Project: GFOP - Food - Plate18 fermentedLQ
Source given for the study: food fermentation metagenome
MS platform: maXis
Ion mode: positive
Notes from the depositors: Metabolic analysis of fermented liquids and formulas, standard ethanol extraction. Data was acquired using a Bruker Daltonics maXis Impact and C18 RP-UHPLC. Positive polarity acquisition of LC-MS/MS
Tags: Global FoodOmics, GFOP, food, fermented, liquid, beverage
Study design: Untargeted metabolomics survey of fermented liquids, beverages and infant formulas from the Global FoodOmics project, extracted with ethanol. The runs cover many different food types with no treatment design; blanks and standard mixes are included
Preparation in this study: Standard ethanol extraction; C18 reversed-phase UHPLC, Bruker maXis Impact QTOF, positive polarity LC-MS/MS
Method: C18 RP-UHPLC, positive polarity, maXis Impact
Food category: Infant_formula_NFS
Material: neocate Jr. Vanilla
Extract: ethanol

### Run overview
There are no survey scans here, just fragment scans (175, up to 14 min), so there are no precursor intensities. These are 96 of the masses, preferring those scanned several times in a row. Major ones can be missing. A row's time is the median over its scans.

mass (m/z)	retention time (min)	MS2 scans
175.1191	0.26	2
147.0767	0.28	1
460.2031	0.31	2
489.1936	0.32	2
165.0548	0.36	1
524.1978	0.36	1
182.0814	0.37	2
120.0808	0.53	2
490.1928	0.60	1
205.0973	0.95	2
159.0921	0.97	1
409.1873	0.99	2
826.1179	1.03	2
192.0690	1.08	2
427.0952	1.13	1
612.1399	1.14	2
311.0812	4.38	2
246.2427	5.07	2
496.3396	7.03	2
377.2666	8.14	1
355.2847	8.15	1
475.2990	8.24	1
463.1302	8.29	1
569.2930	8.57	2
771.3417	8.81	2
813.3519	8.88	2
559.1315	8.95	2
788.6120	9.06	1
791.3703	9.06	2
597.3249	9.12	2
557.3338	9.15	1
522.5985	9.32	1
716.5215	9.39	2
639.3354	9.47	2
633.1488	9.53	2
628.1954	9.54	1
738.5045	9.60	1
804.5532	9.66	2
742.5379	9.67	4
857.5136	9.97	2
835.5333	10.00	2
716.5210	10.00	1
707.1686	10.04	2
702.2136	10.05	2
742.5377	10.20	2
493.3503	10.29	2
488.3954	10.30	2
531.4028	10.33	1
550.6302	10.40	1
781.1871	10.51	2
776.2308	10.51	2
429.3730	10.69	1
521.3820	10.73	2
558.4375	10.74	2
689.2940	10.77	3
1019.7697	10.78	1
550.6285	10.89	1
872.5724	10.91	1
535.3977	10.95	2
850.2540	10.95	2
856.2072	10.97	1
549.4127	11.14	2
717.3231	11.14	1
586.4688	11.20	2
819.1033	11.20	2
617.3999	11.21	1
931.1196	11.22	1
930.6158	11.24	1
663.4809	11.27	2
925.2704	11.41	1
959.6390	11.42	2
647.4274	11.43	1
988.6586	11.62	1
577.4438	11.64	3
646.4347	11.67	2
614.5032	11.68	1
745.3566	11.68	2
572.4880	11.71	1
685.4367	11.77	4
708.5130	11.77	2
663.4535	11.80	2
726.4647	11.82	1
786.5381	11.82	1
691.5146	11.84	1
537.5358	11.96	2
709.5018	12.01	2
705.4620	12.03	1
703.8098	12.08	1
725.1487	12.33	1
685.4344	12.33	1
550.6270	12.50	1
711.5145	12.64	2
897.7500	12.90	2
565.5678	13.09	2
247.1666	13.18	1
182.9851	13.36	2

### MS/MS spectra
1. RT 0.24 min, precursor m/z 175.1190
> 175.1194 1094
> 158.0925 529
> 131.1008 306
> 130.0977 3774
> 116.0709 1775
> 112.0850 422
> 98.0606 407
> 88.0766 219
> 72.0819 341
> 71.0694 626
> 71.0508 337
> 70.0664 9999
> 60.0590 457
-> Putatively Arginine (C6H14N4O2, [M+H]+): NC(=N)NCCCC(N)C(=O)O. Belongs to Carboxylic acids and derivatives.
Annotated peaks:
  m/z 175.1194 precursor
  m/z 158.0925 C6H12N3O2+ (loss of NH3)
  m/z 130.0977 C5H12N3O+ (loss of CH3NO)
  m/z 116.0709 C5H10NO2+ (piece *CCCC(N)C(=O)O)
  m/z 72.0819 C4H10N+

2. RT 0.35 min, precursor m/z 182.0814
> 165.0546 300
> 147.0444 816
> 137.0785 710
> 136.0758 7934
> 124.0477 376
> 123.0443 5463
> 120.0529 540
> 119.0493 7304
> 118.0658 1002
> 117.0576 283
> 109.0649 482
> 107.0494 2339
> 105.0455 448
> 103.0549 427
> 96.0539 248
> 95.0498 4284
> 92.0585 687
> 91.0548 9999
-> Level 2: Tyrosine | C9H11NO3 | [M+H]+ | NC(Cc1ccc(O)cc1)C(=O)O. (Carboxylic acids and derivatives).
Annotated peaks:
  m/z 165.0546 C9H9O3+ (loss of NH3)
  m/z 147.0444 C9H7O2+ (loss of H2O + NH3)
  m/z 136.0758 C8H10NO+ tyrosine immonium
  m/z 123.0443 C7H7O2+ (loss of C2H5NO)
  m/z 119.0493 C8H7O+ (loss of CH5NO2)
  m/z 118.0658 C8H8N+ (loss of CH2O2 + H2O)
  m/z 109.0649 C7H9O+ (piece *Cc1ccc(O)cc1)
  m/z 107.0494 C7H7O+ hydroxybenzyl
  m/z 103.0549 C8H7+ (loss of CH5NO3)
  m/z 95.0498 C6H7O+ (piece *c1ccc(O)cc1)
  m/z 91.0548 C7H7+ benzyl/tropylium

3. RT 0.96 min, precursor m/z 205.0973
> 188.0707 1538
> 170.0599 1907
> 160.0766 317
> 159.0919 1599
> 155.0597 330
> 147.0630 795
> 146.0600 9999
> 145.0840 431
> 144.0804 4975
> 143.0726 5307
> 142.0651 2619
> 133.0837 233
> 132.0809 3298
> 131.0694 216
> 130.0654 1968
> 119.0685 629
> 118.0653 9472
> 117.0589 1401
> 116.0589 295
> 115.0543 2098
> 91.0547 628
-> [M+H]+ of Tryptophan (C11H12N2O2); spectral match. NC(Cc1c[nH]c2ccccc12)C(=O)O.
Annotated peaks:
  m/z 188.0707 C11H10NO2+ (loss of NH3)
  m/z 170.0599 C11H8NO+ (loss of H2O + NH3)
  m/z 159.0919 C10H11N2+ tryptophan immonium
  m/z 146.0600 C9H8NO+ (loss of C2H5NO)
  m/z 144.0804 C10H10N+ (loss of CH3NO2)
  m/z 143.0726 C10H9N+•
  m/z 142.0651 C10H8N+ (loss of CH5NO2)
  m/z 132.0809 C9H10N+ (piece *Cc1c[nH]c2ccccc12)
  m/z 130.0654 C9H8N+ indolylmethyl (quinolinium)
  m/z 118.0653 C8H8N+ (piece *c1c[nH]c2ccccc12)
  m/z 115.0543 C9H7+ (loss of C2H6N2O2)
  m/z 91.0547 C7H7+

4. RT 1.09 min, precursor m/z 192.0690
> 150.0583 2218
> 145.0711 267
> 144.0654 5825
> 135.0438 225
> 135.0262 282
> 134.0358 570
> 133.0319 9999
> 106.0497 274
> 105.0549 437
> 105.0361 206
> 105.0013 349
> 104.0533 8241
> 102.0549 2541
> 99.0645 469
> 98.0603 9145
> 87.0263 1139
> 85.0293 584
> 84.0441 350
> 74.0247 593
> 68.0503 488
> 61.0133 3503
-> [M+H]+, C7H13NO3S, CSCCC(NC(C)=O)C(=O)O, N-acetyl-dl-methionine [level 2] Could also be CCCC(=O)NC(CS)C(=O)O.
Annotated peaks:
  m/z 150.0583 C5H12NO2S+ (loss of C2H2O)
  m/z 144.0654 C6H10NO3+ (loss of CH4S)
  m/z 133.0319 C5H9O2S+ (loss of C2H5NO)
  m/z 104.0533 C4H10NS+ (loss of C3H4O3)
  m/z 102.0549 C4H8NO2+ (loss of C3H6OS)
  m/z 98.0603 C5H8NO+ (loss of C2H6O2S)
  m/z 87.0263 C4H7S+
  m/z 85.0293 C4H5O2+
  m/z 84.0441 C4H6NO+
  m/z 74.0247 C2H4NO2+
  m/z 68.0503 C4H6N+

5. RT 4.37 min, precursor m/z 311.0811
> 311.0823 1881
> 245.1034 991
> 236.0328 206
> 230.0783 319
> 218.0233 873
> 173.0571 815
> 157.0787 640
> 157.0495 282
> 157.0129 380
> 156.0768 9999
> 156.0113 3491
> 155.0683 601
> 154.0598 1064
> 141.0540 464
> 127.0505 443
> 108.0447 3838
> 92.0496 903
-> [M+H]+ of C12H14N4O4S, probably Sulfadimethoxine, COc1cc(NS(=O)(=O)c2ccc(N)cc2)nc(OC)n1. Confidence 0.79. Class: Benzene and substituted derivatives.
Chance of each structure for C12H14N4O4S [M+H]+:
  Sulfadimethoxine, COc1cc(NS(=O)(=O)c2ccc(N)cc2)nc(OC)n1: 79%
  sulphamoprine, COc1cc(OC)nc(NS(=O)(=O)c2ccc(N)cc2)n1: 9%
  Sulfadoxine, COc1ncnc(NS(=O)(=O)c2ccc(N)cc2)c1OC: 5%
  not listed: 7%
Annotated peaks:
  m/z 311.0823 precursor
  m/z 245.1034 C12H13N4O2+ (loss of H2O2S)
  m/z 218.0233 C6H8N3O4S+ (piece *S(=O)(=O)Nc1cc(OC)nc(OC)n1)
  m/z 156.0768 C6H10N3O2+ (piece *Nc1cc(OC)nc(OC)n1)
  m/z 156.0113 C6H6NO2S+ (piece *S(=O)(=O)c1ccc(N)cc1)
  m/z 141.0540 C7H9O3+
  m/z 127.0505 C5H7N2O2+
  m/z 108.0447 C6H6NO+
  m/z 92.0496 C6H6N+ (piece *c1ccc(N)cc1)

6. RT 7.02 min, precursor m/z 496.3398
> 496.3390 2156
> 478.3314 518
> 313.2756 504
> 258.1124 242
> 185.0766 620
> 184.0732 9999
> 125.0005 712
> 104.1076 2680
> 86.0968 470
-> LPC 16:0, C24H50NO7P, [M+H]+; lysophosphatidylcholine by its class-specific fragments.
Annotated peaks:
  m/z 496.3390 precursor
  m/z 478.3314 C24H49NO6P+ (loss of H2O)
  m/z 184.0732 C5H15NO4P+
  m/z 125.0005 C2H6O4P+
  m/z 104.1076 C5H14NO+
  m/z 86.0968 C5H12N+

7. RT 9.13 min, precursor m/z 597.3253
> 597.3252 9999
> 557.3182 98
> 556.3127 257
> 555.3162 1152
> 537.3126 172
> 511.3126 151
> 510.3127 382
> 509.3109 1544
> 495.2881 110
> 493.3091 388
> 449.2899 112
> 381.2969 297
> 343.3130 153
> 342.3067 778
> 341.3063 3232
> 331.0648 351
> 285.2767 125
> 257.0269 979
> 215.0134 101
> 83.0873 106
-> C29H50NaO11+; most likely C29H50O11 as [M+Na]+. No structure assigned. Confidence 0.97. Class: Carboxylic acids and derivatives.
Chance of each structure for C29H50O11 [M+Na]+:
  CCCCCCCCCCCCCCCCCC(=O)OCC(O)COC(=O)C(OC(C)=O)C(OC(C)=O)C(=O)O: 27%
  CCCCCCCCCCCCCCCCCC(=O)OCC(O)COC(=O)C(OC(C)=O)C(OCC=O)C(=O)O: 10%
  CCCCCCCCCCCCCCCCCC(=O)OCC(CO)OC(=O)C(OC(C)=O)C(OC(C)=O)C(=O)O: 6%
  not listed: 57%
Annotated peaks:
  m/z 597.3252 precursor
  m/z 555.3162 C27H48NaO10+ (loss of C2H2O)
  m/z 341.3063 C21H41O3+
  m/z 331.0648 C11H16NaO10+
  m/z 257.0269 C8H10NaO8+

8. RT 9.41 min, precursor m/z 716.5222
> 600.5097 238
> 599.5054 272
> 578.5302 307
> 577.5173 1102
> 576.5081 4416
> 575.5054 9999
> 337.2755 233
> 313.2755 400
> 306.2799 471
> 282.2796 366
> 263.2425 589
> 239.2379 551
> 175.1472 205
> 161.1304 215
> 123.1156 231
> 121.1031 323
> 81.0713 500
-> Fragments are those of a phosphatidylethanolamine. Mass fits PE 34:2, C39H74NO8P, as [M+H]+. Sum composition; the individual chains are not resolved.
Annotated peaks:
  m/z 575.5054 C37H67O4+
  m/z 306.2799 C20H36NO+
  m/z 239.2379 C16H31O+

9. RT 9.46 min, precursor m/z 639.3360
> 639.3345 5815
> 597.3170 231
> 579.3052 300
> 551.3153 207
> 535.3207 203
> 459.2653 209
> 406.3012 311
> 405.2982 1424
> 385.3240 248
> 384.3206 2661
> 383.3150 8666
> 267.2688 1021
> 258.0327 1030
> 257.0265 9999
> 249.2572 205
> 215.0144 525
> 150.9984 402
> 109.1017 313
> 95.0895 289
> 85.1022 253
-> Tentatively CCCCCCCCCCCCCCCCCC(=O)OCC(COC(=O)C(OC(C)=O)C(OC(C)=O)C(=O)O)OC(C)=O or a related isomer (C31H52O12, [M+Na]+). Confidence 0.63.
Annotated peaks:
  m/z 639.3345 precursor
  m/z 405.2982 C23H42NaO4+
  m/z 383.3150 C21H44NaO4+
  m/z 267.2688 C18H35O+
  m/z 257.0265 C8H10NaO8+

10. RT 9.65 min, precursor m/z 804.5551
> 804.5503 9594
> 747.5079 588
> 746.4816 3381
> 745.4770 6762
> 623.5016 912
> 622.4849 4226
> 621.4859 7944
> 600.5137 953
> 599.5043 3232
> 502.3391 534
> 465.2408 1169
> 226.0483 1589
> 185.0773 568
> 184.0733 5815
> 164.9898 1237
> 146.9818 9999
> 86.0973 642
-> Tentatively the lipid PC 36:4 (C44H80NO8P, [M+Na]+). Confidence 0.61.
Annotated peaks:
  m/z 804.5503 precursor
  m/z 745.4770 C41H71NaO8P+ (loss of C3H9N)
  m/z 599.5043 C39H67O4+
  m/z 465.2408 C25H38O6P+
  m/z 146.9818 C2H5NaO4P+
  m/z 86.0973 C5H12N+

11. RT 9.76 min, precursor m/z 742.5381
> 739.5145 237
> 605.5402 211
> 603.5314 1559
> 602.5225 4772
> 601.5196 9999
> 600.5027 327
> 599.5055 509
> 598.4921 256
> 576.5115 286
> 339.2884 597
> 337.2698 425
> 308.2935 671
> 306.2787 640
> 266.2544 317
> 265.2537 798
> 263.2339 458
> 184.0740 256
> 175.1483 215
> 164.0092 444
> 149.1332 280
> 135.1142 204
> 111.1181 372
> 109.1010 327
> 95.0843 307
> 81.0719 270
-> phosphatidylethanolamine; PE 36:3; C41H76NO8P; [M+H]+.
Annotated peaks:
  m/z 601.5196 C39H69O4+
  m/z 599.5055 C39H67O4+
  m/z 265.2537 C18H33O+

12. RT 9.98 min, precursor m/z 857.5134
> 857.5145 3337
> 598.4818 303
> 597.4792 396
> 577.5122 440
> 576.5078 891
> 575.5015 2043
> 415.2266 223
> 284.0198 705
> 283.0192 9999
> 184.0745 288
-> C43H79NaO13P+; most likely C43H79O13P as [M+Na]+. No structure assigned. Confidence 0.99. Class: Glycerophospholipids.
Annotated peaks:
  m/z 857.5145 precursor
  m/z 575.5015 C35H68NaO4+
  m/z 283.0192 C6H13NaO9P+

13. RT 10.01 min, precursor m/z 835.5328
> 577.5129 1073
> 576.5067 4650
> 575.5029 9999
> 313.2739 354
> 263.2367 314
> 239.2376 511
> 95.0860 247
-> Elutes with scan 12, and the two masses fit one molecule, C43H79O13P, as [M+Na]+ there and [M+H]+ here. Tentatively the lipid PI 34:2 (C43H79O13P, [M+H]+). Confidence 0.64.
Annotated peaks:
  m/z 575.5029 C37H67O4+
  m/z 239.2376 C16H31O+

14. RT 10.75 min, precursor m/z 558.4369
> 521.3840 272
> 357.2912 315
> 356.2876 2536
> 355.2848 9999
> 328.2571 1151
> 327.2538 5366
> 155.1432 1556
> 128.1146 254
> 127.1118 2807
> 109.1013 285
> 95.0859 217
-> C31H60NO7+; most likely C31H56O7 as [M+NH4]+. No structure assigned. Confidence 0.97. Class: Glycerolipids.
Annotated peaks:
  m/z 355.2848 C21H39O4+
  m/z 327.2538 C19H35O4+
  m/z 155.1432 C10H19O+
  m/z 127.1118 C8H15O+

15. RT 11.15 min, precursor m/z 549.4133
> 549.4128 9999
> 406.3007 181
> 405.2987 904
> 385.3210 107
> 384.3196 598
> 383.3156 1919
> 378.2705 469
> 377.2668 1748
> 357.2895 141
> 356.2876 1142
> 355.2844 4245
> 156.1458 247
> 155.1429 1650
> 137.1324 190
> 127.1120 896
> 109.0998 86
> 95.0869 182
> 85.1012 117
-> C31H58NaO6+; most likely C31H58O6 as [M+Na]+. No structure assigned. Confidence 0.99. Class: Glycerolipids.
Annotated peaks:
  m/z 549.4128 precursor
  m/z 405.2987 C23H42NaO4+
  m/z 383.3156 C23H43O4+
  m/z 377.2668 C21H38NaO4+
  m/z 355.2844 C21H39O4+
  m/z 155.1429 C10H19O+
  m/z 137.1324 C10H17+
  m/z 127.1120 C8H15O+

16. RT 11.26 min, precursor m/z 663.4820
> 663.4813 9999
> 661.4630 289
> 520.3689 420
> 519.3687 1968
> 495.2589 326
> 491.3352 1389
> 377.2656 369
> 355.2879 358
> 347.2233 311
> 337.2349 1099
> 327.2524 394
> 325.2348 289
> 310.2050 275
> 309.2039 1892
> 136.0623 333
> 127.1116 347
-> C37H68NaO8+; most likely C37H68O8 as [M+Na]+. No structure assigned. Confidence 0.92.
Annotated peaks:
  m/z 663.4813 precursor
  m/z 491.3352 C27H48NaO6+
  m/z 347.2233 C21H31O4+
  m/z 337.2349 C18H34NaO4+
  m/z 325.2348 C17H34NaO4+
  m/z 309.2039 C16H30NaO4+
  m/z 127.1116 C8H15O+

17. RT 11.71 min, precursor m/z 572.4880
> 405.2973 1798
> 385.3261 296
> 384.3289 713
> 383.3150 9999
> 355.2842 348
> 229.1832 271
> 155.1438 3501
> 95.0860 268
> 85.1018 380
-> Lipid: TG 30:0 (C33H62O6, [M+NH4]+). Only the total of carbons and double bonds is known.
Annotated peaks:
  m/z 155.1438 C10H19O+

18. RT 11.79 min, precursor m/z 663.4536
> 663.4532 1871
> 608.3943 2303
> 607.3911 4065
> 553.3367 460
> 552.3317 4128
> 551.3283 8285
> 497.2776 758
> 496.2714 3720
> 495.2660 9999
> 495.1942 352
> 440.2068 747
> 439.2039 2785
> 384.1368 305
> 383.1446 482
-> Level 2: Tris(2,4-di-tert-butylphenyl)phosphate | C42H63O4P | [M+H]+ | CC(C)(C)c1ccc(OP(=O)(Oc2ccc(C(C)(C)C)cc2C(C)(C)C)Oc2ccc(C(C)(C)C)cc2C(C)(C)C)c(C(C)(C)C)c1 A positional isomer or stereoisomer could give the same spectrum. Class: Organic phosphoric acids and derivatives.
Annotated peaks:
  m/z 663.4532 precursor
  m/z 607.3911 C38H56O4P+ (loss of C4H8)
  m/z 551.3283 C34H48O4P+
  m/z 495.2660 C30H40O4P+
  m/z 439.2039 C26H32O4P+

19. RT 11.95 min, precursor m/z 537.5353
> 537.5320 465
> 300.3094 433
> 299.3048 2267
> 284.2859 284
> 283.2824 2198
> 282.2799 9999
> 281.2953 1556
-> Tentatively N-[2-(hexadecanoylamino)ethyl]hexadecanamide, CCCCCCCCCCCCCCCC(=O)NCCNC(=O)CCCCCCCCCCCCCCC or a related isomer (C34H68N2O2, [M+H]+). Confidence 0.68. Class: Fatty Acyls.
Annotated peaks:
  m/z 537.5320 precursor
  m/z 282.2799 C18H36NO+
  m/z 281.2953 C18H37N2+

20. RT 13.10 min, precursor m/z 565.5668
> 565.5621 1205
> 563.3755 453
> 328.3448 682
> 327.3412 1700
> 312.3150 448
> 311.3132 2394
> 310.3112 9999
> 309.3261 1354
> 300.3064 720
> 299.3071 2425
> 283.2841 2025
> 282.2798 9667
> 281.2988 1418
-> [M+H]+ of C36H72N2O2; probably N-[2-(hexadecanoylamino)ethyl]octadecanamide, CCCCCCCCCCCCCCCCCC(=O)NCCNC(=O)CCCCCCCCCCCCCCC or a near isomer. Confidence 0.73. Class: Fatty Acyls.
Annotated peaks:
  m/z 565.5621 precursor
  m/z 310.3112 C20H40NO+
  m/z 309.3261 C20H41N2+
  m/z 299.3071 C18H39N2O+
  m/z 282.2798 C18H36NO+

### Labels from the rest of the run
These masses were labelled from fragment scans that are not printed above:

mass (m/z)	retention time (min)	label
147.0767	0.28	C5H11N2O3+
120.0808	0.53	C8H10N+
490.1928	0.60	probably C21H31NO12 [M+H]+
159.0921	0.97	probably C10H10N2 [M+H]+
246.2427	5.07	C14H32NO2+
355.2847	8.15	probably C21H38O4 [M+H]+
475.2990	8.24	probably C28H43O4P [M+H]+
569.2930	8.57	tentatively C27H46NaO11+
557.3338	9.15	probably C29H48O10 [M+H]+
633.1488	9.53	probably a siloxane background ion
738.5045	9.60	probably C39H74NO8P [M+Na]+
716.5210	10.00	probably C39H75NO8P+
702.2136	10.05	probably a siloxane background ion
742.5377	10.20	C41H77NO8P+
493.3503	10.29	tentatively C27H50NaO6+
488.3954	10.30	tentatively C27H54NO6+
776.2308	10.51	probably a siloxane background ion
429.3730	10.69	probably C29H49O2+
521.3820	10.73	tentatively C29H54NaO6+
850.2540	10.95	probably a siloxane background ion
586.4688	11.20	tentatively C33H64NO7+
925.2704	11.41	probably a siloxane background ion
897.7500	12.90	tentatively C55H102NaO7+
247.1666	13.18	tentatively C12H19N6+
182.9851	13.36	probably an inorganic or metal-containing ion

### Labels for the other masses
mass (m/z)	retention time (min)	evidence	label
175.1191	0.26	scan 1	putatively Arginine, C6H14N4O2 [M+H]+
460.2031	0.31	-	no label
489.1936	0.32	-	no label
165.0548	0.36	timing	probably [M+H-NH3]+ of the molecule that gives 182.0814 (putatively Tyrosine)
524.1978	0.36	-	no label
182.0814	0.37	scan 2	putatively Tyrosine, C9H11NO3 [M+H]+
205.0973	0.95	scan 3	putatively Tryptophan, C11H12N2O2 [M+H]+
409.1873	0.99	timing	probably [2M+H]+ of the molecule that gives 205.0973 (putatively Tryptophan)
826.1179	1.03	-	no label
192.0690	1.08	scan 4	putatively N-acetyl-dl-methionine or an isomer, C7H13NO3S [M+H]+
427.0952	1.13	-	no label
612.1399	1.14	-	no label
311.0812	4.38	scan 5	likely Sulfadimethoxine, C12H14N4O4S [M+H]+, often an added standard
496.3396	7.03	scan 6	LPC 16:0, C24H50NO7P [M+H]+
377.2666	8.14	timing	probably [M+Na]+ of the molecule that gives 355.2847 (C21H38O4)
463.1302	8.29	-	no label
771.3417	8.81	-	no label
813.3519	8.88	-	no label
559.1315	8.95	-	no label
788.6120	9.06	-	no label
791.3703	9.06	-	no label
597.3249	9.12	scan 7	probably C29H50O11 [M+Na]+
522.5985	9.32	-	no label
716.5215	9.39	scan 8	PE 34:2, C39H74NO8P [M+H]+
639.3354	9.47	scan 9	tentatively CCCCCCCCCCCCCCCCCC(=O)OCC(COC(=O)C(OC(C)=O)C(OC(C)=O)C(=O)O)OC(C)=O or an isomer, C31H52O12 [M+Na]+
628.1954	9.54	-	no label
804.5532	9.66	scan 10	tentatively PC 36:4, C44H80NO8P [M+Na]+
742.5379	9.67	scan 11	PE 36:3, C41H76NO8P [M+H]+
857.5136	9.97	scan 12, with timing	probably [M+Na]+ of the molecule that gives 835.5333 (tentatively PI 34:2)
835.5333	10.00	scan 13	tentatively PI 34:2, C43H79O13P [M+H]+
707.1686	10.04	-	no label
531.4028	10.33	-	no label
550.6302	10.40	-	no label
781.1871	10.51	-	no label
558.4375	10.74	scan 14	probably C31H56O7 [M+NH4]+
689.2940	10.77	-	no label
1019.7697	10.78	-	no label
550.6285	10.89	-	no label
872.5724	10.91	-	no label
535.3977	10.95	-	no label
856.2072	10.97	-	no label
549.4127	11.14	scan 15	probably C31H58O6 [M+Na]+
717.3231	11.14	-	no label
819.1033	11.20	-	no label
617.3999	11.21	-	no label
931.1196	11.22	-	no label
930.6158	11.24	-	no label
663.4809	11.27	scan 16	probably C37H68O8 [M+Na]+
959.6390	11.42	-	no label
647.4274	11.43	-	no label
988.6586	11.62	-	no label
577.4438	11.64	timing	probably [M+Na]+ of the molecule that gives 572.4880 (TG 30:0)
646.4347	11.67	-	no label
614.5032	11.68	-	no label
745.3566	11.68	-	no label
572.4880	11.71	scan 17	TG 30:0, C33H62O6 [M+NH4]+
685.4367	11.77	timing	probably [M+Na]+ of the molecule that gives 663.4535 (putatively Tris(2,4-di-tert-butylphenyl)phosphate), usually a lab contaminant
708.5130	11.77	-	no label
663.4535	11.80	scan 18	putatively Tris(2,4-di-tert-butylphenyl)phosphate, C42H63O4P [M+H]+, usually a lab contaminant
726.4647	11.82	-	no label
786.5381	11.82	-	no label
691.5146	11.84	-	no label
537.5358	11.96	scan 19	tentatively N-[2-(hexadecanoylamino)ethyl]hexadecanamide or an isomer, C34H68N2O2 [M+H]+, usually a lab contaminant
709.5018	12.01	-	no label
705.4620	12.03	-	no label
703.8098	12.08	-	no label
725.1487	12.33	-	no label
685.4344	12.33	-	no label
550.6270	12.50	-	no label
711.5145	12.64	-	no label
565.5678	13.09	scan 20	likely N-[2-(hexadecanoylamino)ethyl]octadecanamide or an isomer, C36H72N2O2 [M+H]+, usually a lab contaminant

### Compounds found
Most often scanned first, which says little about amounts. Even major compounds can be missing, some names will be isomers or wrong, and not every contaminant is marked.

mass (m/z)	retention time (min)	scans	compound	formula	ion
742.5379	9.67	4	PE 36:3	C41H76NO8P	[M+H]+
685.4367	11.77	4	putatively Tris(2,4-di-tert-butylphenyl)phosphate, usually a lab contaminant	C42H63O4P	probably [M+Na]+
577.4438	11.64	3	TG 30:0	C33H62O6	probably [M+Na]+
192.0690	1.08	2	putatively N-acetyl-dl-methionine or an isomer	C7H13NO3S	[M+H]+
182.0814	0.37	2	putatively Tyrosine	C9H11NO3	[M+H]+
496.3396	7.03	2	LPC 16:0	C24H50NO7P	[M+H]+
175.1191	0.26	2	putatively Arginine	C6H14N4O2	[M+H]+
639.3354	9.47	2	tentatively CCCCCCCCCCCCCCCCCC(=O)OCC(COC(=O)C(OC(C)=O)C(OC(C)=O)C(=O)O)OC(C)=O or an isomer	C31H52O12	[M+Na]+
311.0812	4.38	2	likely Sulfadimethoxine, often an added standard	C12H14N4O4S	[M+H]+
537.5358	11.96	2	tentatively N-[2-(hexadecanoylamino)ethyl]hexadecanamide or an isomer, usually a lab contaminant	C34H68N2O2	[M+H]+
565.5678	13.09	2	likely N-[2-(hexadecanoylamino)ethyl]octadecanamide or an isomer, usually a lab contaminant	C36H72N2O2	[M+H]+
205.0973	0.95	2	putatively Tryptophan	C11H12N2O2	[M+H]+
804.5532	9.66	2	tentatively PC 36:4	C44H80NO8P	[M+Na]+
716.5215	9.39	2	PE 34:2	C39H74NO8P	[M+H]+
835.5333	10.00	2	tentatively PI 34:2	C43H79O13P	[M+H]+